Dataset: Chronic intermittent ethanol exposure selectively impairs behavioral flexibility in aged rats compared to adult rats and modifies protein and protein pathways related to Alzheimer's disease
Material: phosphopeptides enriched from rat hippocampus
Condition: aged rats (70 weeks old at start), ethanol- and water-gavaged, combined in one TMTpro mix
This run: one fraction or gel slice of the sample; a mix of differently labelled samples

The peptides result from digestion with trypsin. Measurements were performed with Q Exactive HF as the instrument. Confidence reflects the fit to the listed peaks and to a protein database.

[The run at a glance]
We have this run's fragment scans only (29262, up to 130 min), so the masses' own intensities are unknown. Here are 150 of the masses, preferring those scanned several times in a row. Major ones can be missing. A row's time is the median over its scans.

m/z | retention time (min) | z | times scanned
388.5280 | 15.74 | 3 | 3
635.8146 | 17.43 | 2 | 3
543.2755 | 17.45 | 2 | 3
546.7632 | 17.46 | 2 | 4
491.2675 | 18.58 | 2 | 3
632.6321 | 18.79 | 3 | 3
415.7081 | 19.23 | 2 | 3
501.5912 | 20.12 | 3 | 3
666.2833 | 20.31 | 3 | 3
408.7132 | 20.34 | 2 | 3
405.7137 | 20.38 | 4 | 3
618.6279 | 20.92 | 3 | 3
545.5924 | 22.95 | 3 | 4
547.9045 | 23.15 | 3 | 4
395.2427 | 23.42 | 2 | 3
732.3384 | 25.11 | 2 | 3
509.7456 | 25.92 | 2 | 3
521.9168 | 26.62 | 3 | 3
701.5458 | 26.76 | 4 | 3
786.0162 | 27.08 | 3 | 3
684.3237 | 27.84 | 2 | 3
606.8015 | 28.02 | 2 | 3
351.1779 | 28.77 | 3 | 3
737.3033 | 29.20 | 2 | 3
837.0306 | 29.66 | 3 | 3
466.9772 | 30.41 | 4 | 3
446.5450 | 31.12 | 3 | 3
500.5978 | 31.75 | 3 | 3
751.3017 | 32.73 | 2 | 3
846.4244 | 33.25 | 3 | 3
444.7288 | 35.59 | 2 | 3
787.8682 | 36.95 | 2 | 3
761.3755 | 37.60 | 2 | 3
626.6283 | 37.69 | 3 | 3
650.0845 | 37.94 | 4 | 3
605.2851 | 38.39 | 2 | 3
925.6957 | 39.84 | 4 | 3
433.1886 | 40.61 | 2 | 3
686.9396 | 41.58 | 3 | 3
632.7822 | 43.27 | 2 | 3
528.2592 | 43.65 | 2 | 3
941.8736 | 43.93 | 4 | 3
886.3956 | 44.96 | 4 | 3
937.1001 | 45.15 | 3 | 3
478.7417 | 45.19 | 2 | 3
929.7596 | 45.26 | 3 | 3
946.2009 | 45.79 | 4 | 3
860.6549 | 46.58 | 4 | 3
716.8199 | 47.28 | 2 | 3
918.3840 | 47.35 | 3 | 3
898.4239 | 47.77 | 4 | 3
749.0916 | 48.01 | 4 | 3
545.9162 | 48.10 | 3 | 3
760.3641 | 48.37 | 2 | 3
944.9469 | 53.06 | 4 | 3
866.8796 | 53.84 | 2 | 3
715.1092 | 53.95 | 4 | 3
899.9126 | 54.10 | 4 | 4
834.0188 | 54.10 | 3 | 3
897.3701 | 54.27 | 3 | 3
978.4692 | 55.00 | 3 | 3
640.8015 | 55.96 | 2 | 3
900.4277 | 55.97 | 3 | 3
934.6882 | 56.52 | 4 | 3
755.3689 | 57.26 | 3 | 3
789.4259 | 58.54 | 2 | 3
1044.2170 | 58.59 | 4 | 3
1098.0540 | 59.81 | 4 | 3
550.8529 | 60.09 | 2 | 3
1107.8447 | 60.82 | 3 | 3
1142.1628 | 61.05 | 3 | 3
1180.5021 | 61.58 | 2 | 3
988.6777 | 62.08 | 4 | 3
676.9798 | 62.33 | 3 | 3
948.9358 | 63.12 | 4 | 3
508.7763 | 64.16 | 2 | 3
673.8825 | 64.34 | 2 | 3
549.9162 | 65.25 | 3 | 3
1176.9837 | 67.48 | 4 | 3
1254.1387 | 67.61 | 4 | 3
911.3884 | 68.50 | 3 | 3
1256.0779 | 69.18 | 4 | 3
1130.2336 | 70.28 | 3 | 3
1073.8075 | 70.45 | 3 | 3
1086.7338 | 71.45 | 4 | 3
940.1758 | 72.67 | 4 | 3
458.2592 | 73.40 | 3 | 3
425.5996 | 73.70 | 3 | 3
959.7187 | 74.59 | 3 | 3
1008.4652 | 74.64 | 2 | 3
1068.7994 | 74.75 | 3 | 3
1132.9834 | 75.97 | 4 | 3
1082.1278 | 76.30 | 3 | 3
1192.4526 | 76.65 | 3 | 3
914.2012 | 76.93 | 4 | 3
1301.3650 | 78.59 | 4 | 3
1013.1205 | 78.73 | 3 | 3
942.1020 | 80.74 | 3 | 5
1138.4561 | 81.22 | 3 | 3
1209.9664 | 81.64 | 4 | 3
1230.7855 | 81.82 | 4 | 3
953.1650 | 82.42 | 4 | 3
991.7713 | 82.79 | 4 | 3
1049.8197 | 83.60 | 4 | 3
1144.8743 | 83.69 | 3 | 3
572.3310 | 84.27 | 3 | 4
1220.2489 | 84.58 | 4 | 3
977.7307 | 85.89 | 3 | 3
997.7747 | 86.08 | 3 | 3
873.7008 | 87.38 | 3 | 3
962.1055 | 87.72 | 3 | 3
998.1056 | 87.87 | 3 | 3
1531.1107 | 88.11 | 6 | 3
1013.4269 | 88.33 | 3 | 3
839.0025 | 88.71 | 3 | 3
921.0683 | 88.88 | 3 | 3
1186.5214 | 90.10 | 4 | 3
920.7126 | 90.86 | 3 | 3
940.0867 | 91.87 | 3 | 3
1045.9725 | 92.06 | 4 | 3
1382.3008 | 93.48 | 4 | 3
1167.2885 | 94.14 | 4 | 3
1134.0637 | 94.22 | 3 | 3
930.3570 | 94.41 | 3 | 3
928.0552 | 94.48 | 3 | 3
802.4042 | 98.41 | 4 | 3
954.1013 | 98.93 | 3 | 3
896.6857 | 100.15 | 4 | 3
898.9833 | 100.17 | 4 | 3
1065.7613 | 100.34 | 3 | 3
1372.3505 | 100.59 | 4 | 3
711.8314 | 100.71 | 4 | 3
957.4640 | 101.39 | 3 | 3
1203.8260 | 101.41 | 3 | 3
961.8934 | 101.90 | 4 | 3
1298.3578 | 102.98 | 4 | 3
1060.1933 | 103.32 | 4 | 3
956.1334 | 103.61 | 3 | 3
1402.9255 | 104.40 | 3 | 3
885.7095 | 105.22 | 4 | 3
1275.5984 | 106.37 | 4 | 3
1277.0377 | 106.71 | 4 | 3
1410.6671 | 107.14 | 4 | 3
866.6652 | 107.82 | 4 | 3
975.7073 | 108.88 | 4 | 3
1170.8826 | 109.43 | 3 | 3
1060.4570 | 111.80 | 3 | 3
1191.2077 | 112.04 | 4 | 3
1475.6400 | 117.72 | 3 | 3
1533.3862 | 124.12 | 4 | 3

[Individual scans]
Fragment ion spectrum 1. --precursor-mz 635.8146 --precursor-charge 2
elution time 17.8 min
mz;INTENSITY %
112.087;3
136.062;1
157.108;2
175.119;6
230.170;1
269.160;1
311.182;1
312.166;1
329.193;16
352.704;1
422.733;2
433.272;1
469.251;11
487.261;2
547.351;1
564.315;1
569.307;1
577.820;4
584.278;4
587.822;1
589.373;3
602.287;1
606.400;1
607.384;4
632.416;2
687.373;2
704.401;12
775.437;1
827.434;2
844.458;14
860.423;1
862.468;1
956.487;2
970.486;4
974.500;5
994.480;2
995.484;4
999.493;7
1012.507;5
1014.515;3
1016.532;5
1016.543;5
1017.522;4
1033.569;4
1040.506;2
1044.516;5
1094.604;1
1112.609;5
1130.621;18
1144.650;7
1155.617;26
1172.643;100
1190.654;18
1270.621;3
Peaks accounted for: 112.087 [immonium R-NH3]; 157.108 [y1-H2O]; 175.119 [y1]; 311.182 [y3-H2O]; 312.166 [y3-NH3]; 329.193 [y3]; 422.733 [b5-H3PO4++]; 433.272 [b1]; 469.251 [y5-H3PO4]; 584.278 [y6-H3PO4]; 589.373 [b2]; 687.373 [b3-NH3]; 704.401 [b3]; 775.437 [b4]; 844.458 [b5-H3PO4]; 1270.621 [p]
Possible sequences:
1. (+304.21)-QRDAS(+79.97)PGR (firm)

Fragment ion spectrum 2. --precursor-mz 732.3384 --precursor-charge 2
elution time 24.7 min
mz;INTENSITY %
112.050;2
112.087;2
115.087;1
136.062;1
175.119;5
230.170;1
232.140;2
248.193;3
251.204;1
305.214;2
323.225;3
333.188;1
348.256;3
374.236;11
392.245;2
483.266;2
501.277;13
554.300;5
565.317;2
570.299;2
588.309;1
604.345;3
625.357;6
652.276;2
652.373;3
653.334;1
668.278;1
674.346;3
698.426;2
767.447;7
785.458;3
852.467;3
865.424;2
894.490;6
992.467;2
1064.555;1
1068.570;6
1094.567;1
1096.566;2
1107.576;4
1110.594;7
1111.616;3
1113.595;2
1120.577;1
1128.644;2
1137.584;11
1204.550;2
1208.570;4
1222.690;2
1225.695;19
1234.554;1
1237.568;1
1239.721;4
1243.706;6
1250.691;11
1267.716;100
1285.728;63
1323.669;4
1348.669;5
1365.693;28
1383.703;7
Peaks accounted for: 112.087 [immonium R-NH3]; 175.119 [y1]; 232.140 [y2]; 305.214 [intact tag]; 333.188 [y3]; 483.266 [y5-H2O]; 501.277 [y5]; 570.299 [y6-H3PO4]; 668.278 [y6]; 698.426 [b4-H3PO4]; 865.424 [b5-H3PO4]; 894.490 [y9-H3PO4]; 992.467 [y9]
Possible sequences:
1. (+304.21)-S(+79.97)PARS(+79.97)PATGR (good)

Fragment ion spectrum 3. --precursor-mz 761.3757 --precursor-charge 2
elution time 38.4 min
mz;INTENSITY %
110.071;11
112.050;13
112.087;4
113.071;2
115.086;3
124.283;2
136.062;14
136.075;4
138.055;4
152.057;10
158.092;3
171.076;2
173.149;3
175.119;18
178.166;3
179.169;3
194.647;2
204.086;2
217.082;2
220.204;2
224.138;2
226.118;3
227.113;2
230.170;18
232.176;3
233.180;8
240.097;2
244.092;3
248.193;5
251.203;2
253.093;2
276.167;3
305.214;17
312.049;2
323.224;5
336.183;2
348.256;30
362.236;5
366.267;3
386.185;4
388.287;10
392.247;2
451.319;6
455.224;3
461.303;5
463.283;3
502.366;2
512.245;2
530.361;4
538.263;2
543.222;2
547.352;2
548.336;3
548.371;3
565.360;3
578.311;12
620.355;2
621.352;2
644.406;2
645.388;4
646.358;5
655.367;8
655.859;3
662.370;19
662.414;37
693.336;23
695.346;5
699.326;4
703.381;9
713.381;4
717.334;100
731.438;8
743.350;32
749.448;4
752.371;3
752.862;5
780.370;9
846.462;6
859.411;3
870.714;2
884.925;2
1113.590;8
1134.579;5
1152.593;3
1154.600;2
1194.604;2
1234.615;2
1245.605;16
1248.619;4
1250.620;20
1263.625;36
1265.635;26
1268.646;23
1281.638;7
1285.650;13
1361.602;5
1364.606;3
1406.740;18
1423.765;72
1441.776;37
Peaks accounted for: 305.214 [intact tag]; 362.236 [b1]; 463.283 [b2]; 547.352 [y2-H2O]; 548.336 [y2-NH3]; 565.360 [y2]; 578.311 [b3]; 644.406 [y3-H2O]; 645.388 [y3-NH3]; 646.358 [b7-H3PO4++]; 662.414 [y3]; 693.336 [b4]; 695.346 [b7++]; 731.438 [y4-H3PO4]; 752.371 [p-H2O++]; 752.862 [p-NH3++]; 846.462 [y5-H3PO4]; 859.411 [b6-H3PO4]
Possible sequences:
1. (+304.21)-GTDDS(+79.97)PK(+304.21)N (good)

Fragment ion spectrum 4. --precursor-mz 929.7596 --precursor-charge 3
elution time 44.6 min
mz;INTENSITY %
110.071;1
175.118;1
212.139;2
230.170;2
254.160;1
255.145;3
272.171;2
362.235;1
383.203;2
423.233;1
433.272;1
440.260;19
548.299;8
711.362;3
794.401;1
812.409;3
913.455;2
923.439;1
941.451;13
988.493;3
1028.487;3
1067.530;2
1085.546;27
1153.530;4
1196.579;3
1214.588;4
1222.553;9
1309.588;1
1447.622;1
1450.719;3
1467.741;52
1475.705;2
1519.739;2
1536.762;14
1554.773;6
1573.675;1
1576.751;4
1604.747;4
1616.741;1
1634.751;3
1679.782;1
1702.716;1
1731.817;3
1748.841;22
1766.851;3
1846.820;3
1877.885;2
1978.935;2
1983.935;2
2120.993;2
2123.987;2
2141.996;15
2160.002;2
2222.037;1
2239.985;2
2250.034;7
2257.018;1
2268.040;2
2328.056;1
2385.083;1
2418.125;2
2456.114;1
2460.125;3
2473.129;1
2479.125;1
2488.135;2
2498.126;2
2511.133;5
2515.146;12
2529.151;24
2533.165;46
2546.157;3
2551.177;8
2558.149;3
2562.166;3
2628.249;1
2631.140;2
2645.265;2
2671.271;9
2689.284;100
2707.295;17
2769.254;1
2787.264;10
Peaks accounted for: 110.071 [immonium H]; 175.118 [y1]; 254.160 [y2-H2O]; 255.145 [y2-NH3]; 272.171 [y2]; 362.235 [b1]; 383.203 [internal-PRE]; 423.233 [y4-NH3]; 433.272 [b2]; 440.260 [y4]; 548.299 [b3]; 711.362 [b4]; 794.401 [b5-H2O]; 812.409 [b5]; 913.455 [a6]; 923.439 [b6-H2O]; 941.451 [b6]; 988.493 [y10]; 1067.530 [y11-H2O]; 1085.546 [y11]; 1153.530 [b8]; 1196.579 [y12-H2O]; 1214.588 [y12]; 1222.553 [b9-H3PO4]; 1450.719 [y14-NH3]; 1467.741 [y14]; 1475.705 [b11-H3PO4]; 1536.762 [y15-H3PO4]; 1573.675 [b11]; 1604.747 [b12-H3PO4]; 1616.741 [y15-H2O]; 1634.751 [y15]; 1702.716 [b12]; 1748.841 [y17-H3PO4]; 1846.820 [y17]; 1877.885 [y18-H3PO4]; 1978.935 [y19-H3PO4]; 1983.935 [b17-H3PO4]; 2120.993 [b18-H3PO4]; 2141.996 [y20-H3PO4]; 2239.985 [y20]; 2250.034 [b19-H3PO4]; 2257.018 [y21-H3PO4]; 2328.056 [y22-H3PO4]; 2418.125 [b21-H3PO4]; 2787.264 [p]
Possible sequences:
1. (+304.21)-GADYTEPDS(+79.97)PREPPGGAHEPAPR (firm)

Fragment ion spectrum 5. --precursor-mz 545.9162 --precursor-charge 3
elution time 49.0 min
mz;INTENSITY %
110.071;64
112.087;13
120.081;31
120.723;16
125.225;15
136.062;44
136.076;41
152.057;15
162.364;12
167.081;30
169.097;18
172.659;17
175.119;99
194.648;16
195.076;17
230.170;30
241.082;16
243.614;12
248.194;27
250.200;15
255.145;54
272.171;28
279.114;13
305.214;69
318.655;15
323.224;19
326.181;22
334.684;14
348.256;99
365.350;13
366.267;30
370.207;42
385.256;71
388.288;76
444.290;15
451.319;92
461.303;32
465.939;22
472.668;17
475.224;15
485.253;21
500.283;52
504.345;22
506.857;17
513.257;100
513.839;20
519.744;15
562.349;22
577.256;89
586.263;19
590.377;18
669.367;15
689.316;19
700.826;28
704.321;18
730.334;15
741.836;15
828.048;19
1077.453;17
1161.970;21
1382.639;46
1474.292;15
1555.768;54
Peaks accounted for: 112.087 [immonium R-NH3]; 136.076 [immonium Y]; 175.119 [y1]; 255.145 [y2-NH3]; 272.171 [y2]; 305.214 [intact tag]; 370.207 [b3++]; 385.256 [y3]; 500.283 [y4]; 513.257 [p-H3PO4+++]; 519.744 [b6-H3PO4++]; 577.256 [b7-H3PO4++]; 730.334 [y6]; 1077.453 [y9-H3PO4]
Possible sequences:
1. (+304.21)-RYDS(+79.97)DDDLPR (firm)

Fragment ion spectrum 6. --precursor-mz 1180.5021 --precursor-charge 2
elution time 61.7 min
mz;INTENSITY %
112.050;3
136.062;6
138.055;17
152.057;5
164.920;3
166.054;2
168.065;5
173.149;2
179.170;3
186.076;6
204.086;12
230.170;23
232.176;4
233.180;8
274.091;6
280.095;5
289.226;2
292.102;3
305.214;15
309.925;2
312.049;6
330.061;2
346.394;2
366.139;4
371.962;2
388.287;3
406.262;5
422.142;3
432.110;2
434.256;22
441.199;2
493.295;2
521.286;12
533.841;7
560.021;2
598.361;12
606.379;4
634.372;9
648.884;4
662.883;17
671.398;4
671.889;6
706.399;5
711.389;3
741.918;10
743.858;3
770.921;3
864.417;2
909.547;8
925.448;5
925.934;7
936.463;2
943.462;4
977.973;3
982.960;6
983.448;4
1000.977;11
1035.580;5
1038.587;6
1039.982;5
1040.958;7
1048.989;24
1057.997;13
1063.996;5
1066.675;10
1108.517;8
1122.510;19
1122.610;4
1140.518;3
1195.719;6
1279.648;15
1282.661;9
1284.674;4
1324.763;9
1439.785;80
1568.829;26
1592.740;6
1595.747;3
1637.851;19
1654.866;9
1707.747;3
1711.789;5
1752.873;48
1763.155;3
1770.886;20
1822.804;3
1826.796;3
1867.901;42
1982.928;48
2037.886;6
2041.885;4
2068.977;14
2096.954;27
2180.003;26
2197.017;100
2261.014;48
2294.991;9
Peaks accounted for: 166.054 [y1]; 280.095 [y2]; 305.214 [intact tag]; 406.262 [a1]; 434.256 [b1]; 493.295 [a2]; 521.286 [b2]; 606.379 [a3]; 634.372 [b3]; 711.389 [b7-H2O++]; 925.934 [b10++]; 983.448 [b11++]; 1040.958 [b12++]; 1048.989 [b13-H3PO4++]; 1066.675 [b4]; 1195.719 [b5]; 1324.763 [b6]; 1439.785 [b7]; 1568.829 [b8]; 1637.851 [b9-H3PO4]; 1752.873 [b10-H3PO4]; 1867.901 [b11-H3PO4]; 1982.928 [b12-H3PO4]; 2096.954 [b13-H3PO4]
Possible sequences:
1. (+304.21)-ESLK(+304.21)EEDES(+79.97)DDDNM(+15.99) (firm)

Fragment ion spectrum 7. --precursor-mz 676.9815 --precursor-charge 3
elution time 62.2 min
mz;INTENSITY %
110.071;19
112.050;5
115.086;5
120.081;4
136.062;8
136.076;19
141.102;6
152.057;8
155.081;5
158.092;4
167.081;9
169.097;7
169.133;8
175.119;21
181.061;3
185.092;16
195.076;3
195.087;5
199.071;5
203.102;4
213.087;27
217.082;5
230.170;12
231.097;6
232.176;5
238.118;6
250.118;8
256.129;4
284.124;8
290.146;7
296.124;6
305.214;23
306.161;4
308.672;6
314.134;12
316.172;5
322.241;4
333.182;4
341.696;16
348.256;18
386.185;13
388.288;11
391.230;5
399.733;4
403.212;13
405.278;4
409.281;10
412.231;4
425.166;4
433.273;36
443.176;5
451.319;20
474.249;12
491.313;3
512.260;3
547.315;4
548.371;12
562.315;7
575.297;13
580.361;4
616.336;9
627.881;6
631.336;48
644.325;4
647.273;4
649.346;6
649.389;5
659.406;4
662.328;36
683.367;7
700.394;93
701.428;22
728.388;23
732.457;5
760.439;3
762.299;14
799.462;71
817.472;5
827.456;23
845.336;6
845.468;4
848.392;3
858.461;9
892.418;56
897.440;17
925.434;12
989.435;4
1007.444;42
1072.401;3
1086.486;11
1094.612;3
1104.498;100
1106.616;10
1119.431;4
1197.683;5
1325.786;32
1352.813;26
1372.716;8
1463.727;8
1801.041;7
Peaks accounted for: 158.092 [y1-NH3]; 175.119 [y1]; 296.124 [internal-PDT-H2O]; 305.214 [intact tag]; 306.161 [y2]; 314.134 [internal-PDT]; 386.185 [y3-NH3]; 403.212 [y3]; 405.278 [a1]; 433.273 [b1]; 443.176 [internal-PDTE]; 474.249 [y4]; 562.315 [b2]; 575.297 [y5]; 631.336 [b3-H3PO4]; 644.325 [p-H3PO4+++]; 662.328 [y6]; 728.388 [b4-H3PO4]; 827.456 [b5-H3PO4]; 892.418 [y8]; 897.440 [a5]; 925.434 [b5]; 989.435 [y9-H2O]; 1007.444 [y9]; 1086.486 [y10-H2O]; 1104.498 [y10]
Possible sequences:
1. (+304.21)-QES(+79.97)PVPDTESTAPMR (firm)

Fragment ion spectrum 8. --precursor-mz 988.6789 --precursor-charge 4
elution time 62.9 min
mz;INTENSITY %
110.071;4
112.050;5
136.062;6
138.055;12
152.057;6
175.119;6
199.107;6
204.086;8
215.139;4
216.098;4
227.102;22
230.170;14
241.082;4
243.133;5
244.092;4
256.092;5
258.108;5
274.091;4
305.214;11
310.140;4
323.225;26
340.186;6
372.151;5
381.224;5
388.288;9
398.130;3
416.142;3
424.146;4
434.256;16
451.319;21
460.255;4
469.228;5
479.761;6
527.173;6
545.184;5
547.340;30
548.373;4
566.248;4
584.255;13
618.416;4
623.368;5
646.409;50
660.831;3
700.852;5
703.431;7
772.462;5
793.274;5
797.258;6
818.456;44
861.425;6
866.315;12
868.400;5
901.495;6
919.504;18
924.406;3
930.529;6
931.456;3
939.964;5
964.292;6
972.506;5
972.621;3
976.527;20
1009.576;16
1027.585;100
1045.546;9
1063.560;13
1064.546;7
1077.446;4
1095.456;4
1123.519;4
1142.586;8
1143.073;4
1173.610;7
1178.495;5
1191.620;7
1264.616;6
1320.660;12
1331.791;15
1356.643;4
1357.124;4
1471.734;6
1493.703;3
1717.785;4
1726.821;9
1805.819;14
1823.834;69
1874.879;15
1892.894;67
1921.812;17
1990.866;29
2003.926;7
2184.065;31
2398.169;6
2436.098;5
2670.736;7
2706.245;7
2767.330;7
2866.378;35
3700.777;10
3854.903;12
Peaks accounted for: 110.071 [immonium H]; 305.214 [intact tag]; 372.151 [internal-NEQ]; 416.142 [internal-EGDN]; 434.256 [b1]; 451.319 [y1]; 547.340 [b2]; 618.416 [a3]; 646.409 [b3]; 700.852 [y10++]; 703.431 [b4]; 772.462 [y4]; 818.456 [b5]; 901.495 [b6-H2O]; 919.504 [b6]; 930.529 [y6]; 976.527 [b7]; 1009.576 [y7-H2O]; 1027.585 [y7]; 1045.546 [b8-H2O]; 1063.560 [b8]; 1173.610 [b9-H2O]; 1191.620 [b9]; 1320.660 [b10]; 1471.734 [y11]; 1717.785 [b14-H2O]; 1726.821 [y14-H3PO4]; 1990.866 [y16-H3PO4]
Possible sequences:
1. (+304.21)-ELVGDTGSQEGDNEQPS(+79.97)GS(+79.97)EAEEDPSASPHK(+304.21) (firm)

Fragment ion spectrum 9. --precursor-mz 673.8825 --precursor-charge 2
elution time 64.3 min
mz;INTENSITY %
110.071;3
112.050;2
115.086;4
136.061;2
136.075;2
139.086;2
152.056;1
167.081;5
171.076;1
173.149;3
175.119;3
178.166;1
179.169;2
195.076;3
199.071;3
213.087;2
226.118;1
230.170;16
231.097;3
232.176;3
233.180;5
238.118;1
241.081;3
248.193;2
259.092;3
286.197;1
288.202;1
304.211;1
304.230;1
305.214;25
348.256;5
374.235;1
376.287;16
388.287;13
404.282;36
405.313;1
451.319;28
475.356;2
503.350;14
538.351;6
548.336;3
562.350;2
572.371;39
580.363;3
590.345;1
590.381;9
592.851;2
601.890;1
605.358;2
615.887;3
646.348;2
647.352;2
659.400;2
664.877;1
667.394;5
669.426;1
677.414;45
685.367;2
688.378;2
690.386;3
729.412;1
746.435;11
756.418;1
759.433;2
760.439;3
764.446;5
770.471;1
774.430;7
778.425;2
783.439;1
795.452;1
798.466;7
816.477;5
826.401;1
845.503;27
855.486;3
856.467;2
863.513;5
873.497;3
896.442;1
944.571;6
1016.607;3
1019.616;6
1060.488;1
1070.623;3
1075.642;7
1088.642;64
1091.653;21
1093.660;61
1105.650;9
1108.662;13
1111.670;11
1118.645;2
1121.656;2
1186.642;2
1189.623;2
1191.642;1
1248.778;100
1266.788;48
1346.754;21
Peaks accounted for: 305.214 [intact tag]; 376.287 [a1]; 404.282 [b1]; 451.319 [y1]; 538.351 [y2]; 548.336 [b3]; 664.877 [p-H2O++]; 896.442 [b6]; 1346.754 [p]
Possible sequences:
1. (+304.21)-VGSM(+15.99)NSK(+304.21) (good)

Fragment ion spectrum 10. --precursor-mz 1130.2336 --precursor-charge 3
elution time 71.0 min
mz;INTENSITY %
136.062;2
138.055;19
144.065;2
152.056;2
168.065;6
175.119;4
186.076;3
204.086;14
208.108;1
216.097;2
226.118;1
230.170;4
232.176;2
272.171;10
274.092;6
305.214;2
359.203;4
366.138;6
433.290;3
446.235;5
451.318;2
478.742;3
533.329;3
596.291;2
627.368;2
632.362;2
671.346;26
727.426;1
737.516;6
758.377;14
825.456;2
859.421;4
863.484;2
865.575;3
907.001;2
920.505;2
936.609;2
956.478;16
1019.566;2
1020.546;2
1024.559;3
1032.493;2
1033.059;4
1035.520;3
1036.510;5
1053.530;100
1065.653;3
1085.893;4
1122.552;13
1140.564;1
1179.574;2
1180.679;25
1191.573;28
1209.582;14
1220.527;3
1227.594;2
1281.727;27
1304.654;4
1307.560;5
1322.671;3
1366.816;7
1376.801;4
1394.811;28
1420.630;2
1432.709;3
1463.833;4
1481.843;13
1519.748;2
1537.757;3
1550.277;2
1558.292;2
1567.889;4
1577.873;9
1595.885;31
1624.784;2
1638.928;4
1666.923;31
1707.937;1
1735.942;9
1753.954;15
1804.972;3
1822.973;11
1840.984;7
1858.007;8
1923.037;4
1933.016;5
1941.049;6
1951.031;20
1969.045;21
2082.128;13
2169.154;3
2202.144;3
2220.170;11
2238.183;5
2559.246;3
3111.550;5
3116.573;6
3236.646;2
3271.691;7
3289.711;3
Peaks accounted for: 175.119 [y1]; 216.097 [internal-SQ]; 226.118 [internal-PQ]; 272.171 [y2]; 305.214 [intact tag]; 359.203 [y3]; 433.290 [b2++]; 446.235 [y4]; 478.742 [y9++]; 533.329 [b4++]; 632.362 [b6-H2O++]; 671.346 [y6]; 737.516 [b1]; 758.377 [y7]; 825.456 [b10-NH3++]; 859.421 [y8]; 865.575 [b2]; 936.609 [b3]; 956.478 [y9]; 1033.059 [b14-NH3++]; 1035.520 [y10-H2O]; 1036.510 [y10-NH3]; 1053.530 [y10]; 1065.653 [b4]; 1122.552 [y11-H3PO4]; 1180.679 [b5]; 1209.582 [y12-H3PO4]; 1220.527 [y11]; 1281.727 [b6]; 1307.560 [y12]; 1322.671 [y13-H3PO4]; 1366.816 [a7]; 1376.801 [b7-H2O]; 1394.811 [b7]; 1463.833 [b8-H2O]; 1481.843 [b8]; 1537.757 [y15-H3PO4]; 1567.889 [a9]; 1577.873 [b9-H2O]; 1595.885 [b9]; 1624.784 [y16-H3PO4]; 1638.928 [a10]; 1666.923 [b10]; 1735.942 [b11-H2O]; 1753.954 [b11]; 1822.973 [b12-H2O]; 1840.984 [b12]; 1941.049 [a13]; 1951.031 [b13-H2O]; 1969.045 [b13]; 2082.128 [b14]; 2169.154 [b15]; 2238.183 [b16-H3PO4]; 3116.573 [b25-H3PO4]
Possible sequences:
1. (+304.21)-K(+304.21)QAEDTISNASSQLSS(+79.97)PPTSPQSSPR (firm)

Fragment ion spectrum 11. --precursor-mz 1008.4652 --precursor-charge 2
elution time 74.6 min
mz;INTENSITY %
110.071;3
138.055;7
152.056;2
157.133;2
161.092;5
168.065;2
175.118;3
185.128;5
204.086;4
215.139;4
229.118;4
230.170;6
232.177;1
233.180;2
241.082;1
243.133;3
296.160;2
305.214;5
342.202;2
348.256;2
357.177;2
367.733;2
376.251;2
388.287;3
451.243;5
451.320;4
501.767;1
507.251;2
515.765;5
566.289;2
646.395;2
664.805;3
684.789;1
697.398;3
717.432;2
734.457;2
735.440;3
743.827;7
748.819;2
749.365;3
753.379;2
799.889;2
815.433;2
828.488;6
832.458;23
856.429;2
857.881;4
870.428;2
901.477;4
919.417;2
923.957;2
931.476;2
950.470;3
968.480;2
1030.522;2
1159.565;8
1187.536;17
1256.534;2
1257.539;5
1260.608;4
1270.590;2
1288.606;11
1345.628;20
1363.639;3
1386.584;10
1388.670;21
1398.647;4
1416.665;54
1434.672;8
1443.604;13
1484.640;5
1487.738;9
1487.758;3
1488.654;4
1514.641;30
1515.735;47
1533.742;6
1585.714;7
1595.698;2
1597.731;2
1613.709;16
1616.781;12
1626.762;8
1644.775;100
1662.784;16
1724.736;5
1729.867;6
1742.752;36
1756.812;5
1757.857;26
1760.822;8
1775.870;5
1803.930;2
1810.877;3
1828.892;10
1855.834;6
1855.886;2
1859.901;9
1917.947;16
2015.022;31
Peaks accounted for: 157.133 [internal-LA-CO]; 161.092 [y2]; 185.128 [internal-LA]; 215.139 [internal-EL-CO]; 229.118 [internal-VE]; 243.133 [internal-EL]; 305.214 [intact tag]; 342.202 [internal-VEL]; 348.256 [a1]; 357.177 [internal-EGAV]; 376.251 [b1]; 646.395 [b3]; 684.789 [b9-H2O++]; 717.432 [b4]; 748.819 [b11-H2O++]; 815.433 [b5-NH3]; 832.458 [b5]; 901.477 [b6-H3PO4]; 919.417 [b14-H2O++]; 1030.522 [b7-H3PO4]; 1159.565 [b8-H3PO4]; 1257.539 [b8]; 1288.606 [b9-H3PO4]; 1345.628 [b10-H3PO4]; 1386.584 [b9]; 1416.665 [b11-H3PO4]; 1443.604 [b10]; 1514.641 [b11]; 1515.735 [b12-H3PO4]; 1585.714 [a12]; 1595.698 [b12-H2O]; 1613.709 [b12]; 1644.775 [b13-H3PO4]; 1724.736 [b13-H2O]; 1742.752 [b13]; 1757.857 [b14-H3PO4]; 1828.892 [b15-H3PO4]; 1855.834 [b14]
Possible sequences:
1. (+304.21)-ANRADS(+79.97)EEEGAVELAA (firm)

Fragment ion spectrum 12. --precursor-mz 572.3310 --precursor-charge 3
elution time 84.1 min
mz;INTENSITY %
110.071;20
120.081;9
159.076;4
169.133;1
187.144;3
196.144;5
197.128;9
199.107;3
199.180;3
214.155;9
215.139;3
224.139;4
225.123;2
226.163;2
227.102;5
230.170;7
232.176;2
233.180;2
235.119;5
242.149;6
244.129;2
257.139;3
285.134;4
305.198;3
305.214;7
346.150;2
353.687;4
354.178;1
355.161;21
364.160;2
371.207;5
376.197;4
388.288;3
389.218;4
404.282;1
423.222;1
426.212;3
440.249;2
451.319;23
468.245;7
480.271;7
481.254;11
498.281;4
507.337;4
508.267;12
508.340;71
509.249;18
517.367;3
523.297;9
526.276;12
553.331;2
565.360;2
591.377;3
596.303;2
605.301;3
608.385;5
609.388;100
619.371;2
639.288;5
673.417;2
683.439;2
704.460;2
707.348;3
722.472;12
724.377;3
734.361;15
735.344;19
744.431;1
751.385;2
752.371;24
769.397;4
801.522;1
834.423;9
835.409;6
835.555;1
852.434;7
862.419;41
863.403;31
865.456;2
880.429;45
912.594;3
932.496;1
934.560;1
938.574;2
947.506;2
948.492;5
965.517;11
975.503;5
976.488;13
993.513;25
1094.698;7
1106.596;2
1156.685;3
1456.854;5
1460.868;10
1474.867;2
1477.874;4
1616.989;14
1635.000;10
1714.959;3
Peaks accounted for: 110.071 [immonium H]; 120.081 [immonium F]; 159.076 [internal-TG]; 187.144 [internal-IT-CO]; 197.128 [internal-IT-H2O]; 199.107 [internal-PE-CO]; 214.155 [a2]; 215.139 [internal-IT]; 224.139 [b2-H2O]; 225.123 [b2-NH3]; 226.163 [y1++]; 227.102 [internal-PE]; 235.119 [internal-HP]; 242.149 [b2]; 257.139 [internal-FH-CO]; 285.134 [internal-FH]; 305.198 [y3++]; 305.214 [intact tag]; 346.150 [internal-HPE-H2O]; 355.161 [internal-PEQ]; 364.160 [internal-HPE]; 371.207 [b3-H2O]; 389.218 [b3]; 451.319 [y1]; 468.245 [internal-PEQL]; 498.281 [a4]; 508.267 [b4-H2O]; 508.340 [y2]; 509.249 [b4-NH3]; 526.276 [b4]; 591.377 [y3-H2O]; 609.388 [y3]; 704.460 [y4-H2O]; 722.472 [y4]; 724.377 [a6]; 734.361 [b6-H2O]; 735.344 [b6-NH3]; 752.371 [b6]; 835.555 [y5]; 852.434 [a7]; 862.419 [b7-H2O]; 863.403 [b7-NH3]; 880.429 [b7]; 965.517 [a8]; 975.503 [b8-H2O]; 976.488 [b8-NH3]; 993.513 [b8]; 1106.596 [b9]
Possible sequences:
1. QLFHPEQLITGK(+304.21) (firm)

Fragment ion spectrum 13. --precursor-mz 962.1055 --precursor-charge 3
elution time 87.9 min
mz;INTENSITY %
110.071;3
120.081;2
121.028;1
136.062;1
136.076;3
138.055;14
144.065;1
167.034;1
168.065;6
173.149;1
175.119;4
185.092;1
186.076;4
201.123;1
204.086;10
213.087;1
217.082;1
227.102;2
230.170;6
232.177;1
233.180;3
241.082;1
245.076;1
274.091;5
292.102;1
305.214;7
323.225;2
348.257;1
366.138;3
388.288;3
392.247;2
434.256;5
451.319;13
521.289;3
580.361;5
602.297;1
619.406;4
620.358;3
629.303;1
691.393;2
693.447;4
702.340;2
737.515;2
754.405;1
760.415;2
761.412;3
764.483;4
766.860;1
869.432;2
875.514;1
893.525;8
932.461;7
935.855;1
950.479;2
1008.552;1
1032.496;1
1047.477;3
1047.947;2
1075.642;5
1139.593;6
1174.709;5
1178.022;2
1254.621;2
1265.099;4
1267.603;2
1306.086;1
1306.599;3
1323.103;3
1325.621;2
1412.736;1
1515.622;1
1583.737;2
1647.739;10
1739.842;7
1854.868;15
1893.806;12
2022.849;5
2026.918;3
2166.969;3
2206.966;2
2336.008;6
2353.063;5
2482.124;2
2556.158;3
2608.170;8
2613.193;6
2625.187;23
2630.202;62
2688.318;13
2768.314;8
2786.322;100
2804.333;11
Peaks accounted for: 305.214 [intact tag]; 434.256 [b1]; 451.319 [y1]; 521.289 [b2]; 580.361 [y2]; 602.297 [b9-H3PO4++]; 620.358 [b3]; 691.393 [b4]; 693.447 [y3]; 702.340 [b11-H3PO4++]; 760.415 [b5-H3PO4]; 764.483 [y4]; 766.860 [b12-H3PO4++]; 875.514 [y5-H2O]; 893.525 [y5]; 932.461 [b7-H3PO4]; 1008.552 [y6]; 1139.593 [y7]; 1254.621 [y8]; 1583.737 [y11]; 1647.739 [b13-H3PO4]; 1739.842 [y12]; 1854.868 [y13]; 1893.806 [b15-H3PO4]; 2022.849 [b16-H3PO4]; 2026.918 [y15]; 2166.969 [y17-H3PO4]; 2206.966 [b18-H3PO4]; 2336.008 [b19-H3PO4]; 2353.063 [y19-H3PO4]
Possible sequences:
1. (+304.21)-ESVAS(+79.97)GDDRAEEDMDEALEK(+304.21) (firm)

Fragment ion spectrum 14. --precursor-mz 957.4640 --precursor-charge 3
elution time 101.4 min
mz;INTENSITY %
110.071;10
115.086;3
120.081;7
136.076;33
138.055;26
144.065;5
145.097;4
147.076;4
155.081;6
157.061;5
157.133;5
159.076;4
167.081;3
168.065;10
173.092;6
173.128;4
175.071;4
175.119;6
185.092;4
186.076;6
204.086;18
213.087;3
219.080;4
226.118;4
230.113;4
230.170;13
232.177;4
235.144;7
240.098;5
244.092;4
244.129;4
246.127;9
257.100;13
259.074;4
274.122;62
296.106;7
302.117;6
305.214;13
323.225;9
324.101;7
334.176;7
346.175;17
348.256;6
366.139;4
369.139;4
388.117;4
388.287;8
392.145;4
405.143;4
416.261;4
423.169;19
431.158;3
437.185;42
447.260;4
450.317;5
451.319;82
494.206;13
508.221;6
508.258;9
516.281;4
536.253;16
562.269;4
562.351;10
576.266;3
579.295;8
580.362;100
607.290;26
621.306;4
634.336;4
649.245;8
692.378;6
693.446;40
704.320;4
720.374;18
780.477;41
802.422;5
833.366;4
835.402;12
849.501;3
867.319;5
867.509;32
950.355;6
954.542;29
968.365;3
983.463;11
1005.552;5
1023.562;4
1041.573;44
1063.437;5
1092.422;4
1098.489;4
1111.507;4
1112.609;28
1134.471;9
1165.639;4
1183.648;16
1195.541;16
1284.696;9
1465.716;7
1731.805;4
Peaks accounted for: 120.081 [immonium F]; 136.076 [immonium Y]; 145.097 [internal-AT-CO]; 147.076 [internal-SS-CO]; 155.081 [internal-AT-H2O]; 157.061 [internal-SS-H2O]; 159.076 [internal-AS]; 173.092 [internal-AT]; 175.071 [internal-SS]; 219.080 [internal-M(+15.99)A]; 226.118 [internal-ATA-H2O]; 230.113 [internal-AAS]; 244.129 [internal-ATA]; 246.127 [a2]; 274.122 [b2]; 296.106 [internal-C(+57.02)Y-CO]; 305.214 [intact tag]; 324.101 [internal-C(+57.02)Y]; 334.176 [internal-YVA]; 392.145 [internal-DFE]; 405.143 [internal-QEM(+15.99)]; 423.169 [internal-C(+57.02)YV]; 437.185 [b3]; 447.260 [internal-YVAL]; 451.319 [y1]; 494.206 [internal-C(+57.02)YVA]; 508.258 [a4]; 536.253 [b4]; 562.351 [y2-H2O]; 579.295 [a5]; 580.362 [y2]; 607.290 [b5]; 634.336 [y10-NH3++]; 692.378 [a6]; 693.446 [y3]; 720.374 [b6]; 780.477 [y4]; 835.402 [b7]; 849.501 [y5-H2O]; 867.509 [y5]; 954.542 [y6]; 1023.562 [y7-H2O]; 1041.573 [y7]; 1111.507 [b9]; 1112.609 [y8]; 1165.639 [y9-H2O]; 1183.648 [y9]; 1284.696 [y10]
Possible sequences:
1. LC(+57.02)YVALDFEQEM(+15.99)ATAASSSSLEK(+304.21) (firm)

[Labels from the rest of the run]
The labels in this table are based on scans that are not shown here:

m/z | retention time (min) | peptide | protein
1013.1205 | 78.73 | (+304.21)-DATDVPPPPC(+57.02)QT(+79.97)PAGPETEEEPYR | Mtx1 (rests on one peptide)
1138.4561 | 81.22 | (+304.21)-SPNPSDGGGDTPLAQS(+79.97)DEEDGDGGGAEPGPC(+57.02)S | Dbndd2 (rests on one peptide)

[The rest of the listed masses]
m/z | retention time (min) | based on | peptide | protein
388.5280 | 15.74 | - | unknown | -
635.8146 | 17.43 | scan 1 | (+304.21)-QRDAS(+79.97)PGR | Syn1
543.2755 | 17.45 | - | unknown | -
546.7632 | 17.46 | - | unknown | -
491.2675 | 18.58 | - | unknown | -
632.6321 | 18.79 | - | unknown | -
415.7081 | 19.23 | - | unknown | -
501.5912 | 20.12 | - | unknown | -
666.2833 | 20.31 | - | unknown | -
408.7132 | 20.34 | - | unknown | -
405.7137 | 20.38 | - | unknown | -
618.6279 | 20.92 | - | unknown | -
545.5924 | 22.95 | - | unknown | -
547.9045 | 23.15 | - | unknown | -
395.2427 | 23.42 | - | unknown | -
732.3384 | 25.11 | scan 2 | (+304.21)-S(+79.97)PARS(+79.97)PATGR | Hepacam
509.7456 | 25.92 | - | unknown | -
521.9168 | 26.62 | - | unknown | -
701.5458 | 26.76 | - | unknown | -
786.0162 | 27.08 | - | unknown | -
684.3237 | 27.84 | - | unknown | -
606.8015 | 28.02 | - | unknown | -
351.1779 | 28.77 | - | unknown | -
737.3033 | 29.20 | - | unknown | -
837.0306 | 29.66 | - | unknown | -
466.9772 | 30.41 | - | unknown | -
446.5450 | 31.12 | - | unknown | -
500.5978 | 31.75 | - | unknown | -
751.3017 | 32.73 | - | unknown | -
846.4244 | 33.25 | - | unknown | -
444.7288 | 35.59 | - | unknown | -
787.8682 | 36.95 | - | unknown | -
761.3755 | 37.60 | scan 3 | (+304.21)-GTDDS(+79.97)PK(+304.21)N | Tceal5
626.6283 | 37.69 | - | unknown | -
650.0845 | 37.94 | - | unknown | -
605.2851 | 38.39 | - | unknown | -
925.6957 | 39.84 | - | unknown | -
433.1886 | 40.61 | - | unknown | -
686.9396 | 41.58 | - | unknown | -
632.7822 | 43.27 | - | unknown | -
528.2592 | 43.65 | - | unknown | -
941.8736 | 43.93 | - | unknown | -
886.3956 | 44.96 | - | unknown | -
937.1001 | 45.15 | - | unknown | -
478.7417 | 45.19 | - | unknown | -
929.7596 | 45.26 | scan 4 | (+304.21)-GADYTEPDS(+79.97)PREPPGGAHEPAPR | Cacna1a
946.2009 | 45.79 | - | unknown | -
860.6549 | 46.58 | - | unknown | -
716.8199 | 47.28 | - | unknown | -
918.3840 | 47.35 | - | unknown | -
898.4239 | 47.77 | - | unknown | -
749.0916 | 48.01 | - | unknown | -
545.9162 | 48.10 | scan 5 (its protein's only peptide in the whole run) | (+304.21)-RYDS(+79.97)DDDLPR | Gpr137c (rests on one peptide)
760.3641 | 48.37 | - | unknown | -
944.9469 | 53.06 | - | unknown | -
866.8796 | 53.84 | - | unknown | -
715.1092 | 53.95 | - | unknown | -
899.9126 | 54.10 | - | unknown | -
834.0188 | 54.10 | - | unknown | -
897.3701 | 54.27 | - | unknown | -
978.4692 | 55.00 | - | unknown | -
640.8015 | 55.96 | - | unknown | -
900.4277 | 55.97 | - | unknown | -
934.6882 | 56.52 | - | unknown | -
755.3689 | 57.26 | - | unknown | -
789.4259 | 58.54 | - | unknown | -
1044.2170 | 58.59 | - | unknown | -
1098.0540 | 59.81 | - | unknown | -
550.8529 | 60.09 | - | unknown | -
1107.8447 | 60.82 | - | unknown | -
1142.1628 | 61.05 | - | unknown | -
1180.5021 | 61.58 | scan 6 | (+304.21)-ESLK(+304.21)EEDES(+79.97)DDDNM(+15.99) | Psma3
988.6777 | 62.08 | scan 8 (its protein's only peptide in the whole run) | (+304.21)-ELVGDTGSQEGDNEQPS(+79.97)GS(+79.97)EAEEDPSASPHK(+304.21) | Smim13 (rests on one peptide)
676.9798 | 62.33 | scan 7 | (+304.21)-QES(+79.97)PVPDTESTAPMR | Map1a
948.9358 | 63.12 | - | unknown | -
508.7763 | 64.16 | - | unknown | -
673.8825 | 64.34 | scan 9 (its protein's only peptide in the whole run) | (+304.21)-VGSM(+15.99)NSK(+304.21) | Klhl18 (rests on one peptide)
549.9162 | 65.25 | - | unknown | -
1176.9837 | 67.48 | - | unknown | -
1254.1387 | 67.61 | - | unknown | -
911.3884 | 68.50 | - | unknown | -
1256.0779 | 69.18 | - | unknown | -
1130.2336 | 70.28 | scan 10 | (+304.21)-K(+304.21)QAEDTISNASSQLSS(+79.97)PPTSPQSSPR | Rapgef2
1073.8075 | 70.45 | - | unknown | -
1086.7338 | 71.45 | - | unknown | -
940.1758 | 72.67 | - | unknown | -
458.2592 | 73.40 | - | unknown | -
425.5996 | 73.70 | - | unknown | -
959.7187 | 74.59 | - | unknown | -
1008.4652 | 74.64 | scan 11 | (+304.21)-ANRADS(+79.97)EEEGAVELAA | Dync1i1
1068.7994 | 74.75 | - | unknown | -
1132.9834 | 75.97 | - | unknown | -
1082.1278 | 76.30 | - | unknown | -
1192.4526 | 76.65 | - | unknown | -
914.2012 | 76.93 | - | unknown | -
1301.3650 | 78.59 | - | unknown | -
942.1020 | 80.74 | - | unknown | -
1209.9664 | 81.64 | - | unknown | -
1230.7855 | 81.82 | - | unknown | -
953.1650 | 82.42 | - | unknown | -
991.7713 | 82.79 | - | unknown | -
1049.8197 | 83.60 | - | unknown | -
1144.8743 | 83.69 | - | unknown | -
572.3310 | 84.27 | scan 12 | QLFHPEQLITGK(+304.21) | Tuba1a (or a close relative)
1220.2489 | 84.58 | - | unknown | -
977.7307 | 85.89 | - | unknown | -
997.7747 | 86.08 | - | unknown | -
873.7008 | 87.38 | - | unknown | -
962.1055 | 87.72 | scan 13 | (+304.21)-ESVAS(+79.97)GDDRAEEDMDEALEK(+304.21) | Map1b
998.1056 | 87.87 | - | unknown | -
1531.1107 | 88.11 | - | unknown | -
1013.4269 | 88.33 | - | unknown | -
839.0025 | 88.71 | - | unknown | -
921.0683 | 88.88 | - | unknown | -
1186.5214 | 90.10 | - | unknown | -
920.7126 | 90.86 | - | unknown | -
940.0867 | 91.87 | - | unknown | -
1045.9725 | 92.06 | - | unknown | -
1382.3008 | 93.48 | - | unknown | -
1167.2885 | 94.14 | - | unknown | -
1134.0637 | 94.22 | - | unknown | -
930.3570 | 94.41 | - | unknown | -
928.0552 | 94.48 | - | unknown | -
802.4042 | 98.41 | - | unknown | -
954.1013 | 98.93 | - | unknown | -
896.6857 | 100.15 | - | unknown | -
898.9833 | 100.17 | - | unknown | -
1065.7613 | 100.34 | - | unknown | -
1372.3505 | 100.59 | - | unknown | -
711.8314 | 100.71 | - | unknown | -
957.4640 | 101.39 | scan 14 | LC(+57.02)YVALDFEQEM(+15.99)ATAASSSSLEK(+304.21) | Actb (or a close relative)
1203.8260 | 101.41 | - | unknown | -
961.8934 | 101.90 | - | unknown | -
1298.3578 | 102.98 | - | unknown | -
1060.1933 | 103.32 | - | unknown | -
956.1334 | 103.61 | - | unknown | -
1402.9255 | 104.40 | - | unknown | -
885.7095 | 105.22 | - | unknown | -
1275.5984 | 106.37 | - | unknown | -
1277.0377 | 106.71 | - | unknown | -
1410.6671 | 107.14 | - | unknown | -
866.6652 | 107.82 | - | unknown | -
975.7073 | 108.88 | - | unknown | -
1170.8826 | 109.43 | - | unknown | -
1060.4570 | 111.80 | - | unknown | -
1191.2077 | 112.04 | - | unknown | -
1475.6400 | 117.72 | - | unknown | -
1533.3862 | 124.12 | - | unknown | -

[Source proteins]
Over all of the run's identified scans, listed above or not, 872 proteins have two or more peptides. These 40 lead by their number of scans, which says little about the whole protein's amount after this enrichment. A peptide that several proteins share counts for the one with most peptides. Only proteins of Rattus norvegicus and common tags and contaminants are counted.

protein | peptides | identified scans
Microtubule-associated protein 1A (Map1a, P34926) | 41 | 88
Microtubule-associated protein 1B (Map1b, P15205) | 45 | 82
Tubulin alpha-1A chain (Tuba1a, P68370) (or a close relative) | 14 | 56
Calcium/calmodulin-dependent protein kinase type II subunit alpha (Camk2a, P11275) | 15 | 46
Microtubule-associated protein 2 (Map2, P15146) | 27 | 40
Actin, cytoplasmic 1 (Actb, P60711) (or a close relative) | 10 | 36
Synaptic vesicle glycoprotein 2A (Sv2a, Q02563) | 5 | 34
Synapsin-1 (Syn1, P09951) | 14 | 32
Protein kinase C gamma type (Prkcg, P63319) | 8 | 32
Myelin basic protein (Mbp, P02688) | 19 | 31
Band 4.1-like protein 1 (Epb41l1, Q9WTP0) | 16 | 30
Serine and arginine repetitive matrix 1 (Srrm1, F7FND9) | 19 | 29
Dihydropyrimidinase-related protein 2 (Dpysl2, A0A8I6ANE0) | 16 | 29
Paralemmin-1 (Palm, Q920Q0) | 6 | 29
Phospholipid-transporting ATPase (Atp8a1, A6JDA0) | 3 | 29
Ankyrin 2 (Ank2, F1M9N9) | 21 | 27
Prostaglandin E synthase 3 (Ptges3, P83868) | 3 | 27
Microtubule-associated protein tau (Mapt, P19332) | 13 | 26
Neurofilament medium polypeptide (Nefm, P12839) | 13 | 25
Serine/arginine repetitive matrix 2 (Srrm2, A0A8I6A2Y2) | 22 | 24
Protein piccolo (Pclo, Q9JKS6) | 14 | 24
Fructose-bisphosphate aldolase A (Aldoa, P05065) | 12 | 24
Spectrin alpha chain, non-erythrocytic 1 (Sptan1, P16086) | 23 | 23
Sodium-driven chloride bicarbonate exchanger (Slc4a10, Q80ZA5) | 4 | 23
Protein bassoon (Bsn, O88778) | 17 | 22
Spectrin beta chain (Sptbn1, A6JQC5) | 17 | 22
Synapsin-2 (Syn2, Q63537) | 14 | 22
Alpha-adducin (Add1, Q63028) | 15 | 21
Sodium/potassium-transporting ATPase subunit alpha-3 (Atp1a3, P06687) | 17 | 20
SRC kinase signaling inhibitor 1 (Srcin1, Q9QXY2) | 13 | 18
Brain acid soluble protein 1 (Basp1, Q05175) | 9 | 18
Amphiphysin (Amph, O08838) | 7 | 18
Neurofilament heavy polypeptide (Nefh, P16884) | 15 | 17
2',3'-cyclic-nucleotide 3'-phosphodiesterase (Cnp, P13233) | 11 | 17
Calcium/calmodulin-dependent protein kinase type II subunit beta (Camk2b, P08413) | 9 | 17
Dynamin-1 (Dnm1, P21575) | 12 | 16
Dihydropyrimidinase-related protein 1 (Crmp1, Q62950) | 11 | 16
Neuromodulin (Gap43, P07936) | 6 | 16
Proteasome subunit alpha type-3 (Psma3, P18422) | 2 | 16
Reticulon-4 (Rtn4, Q9JK11) | 11 | 15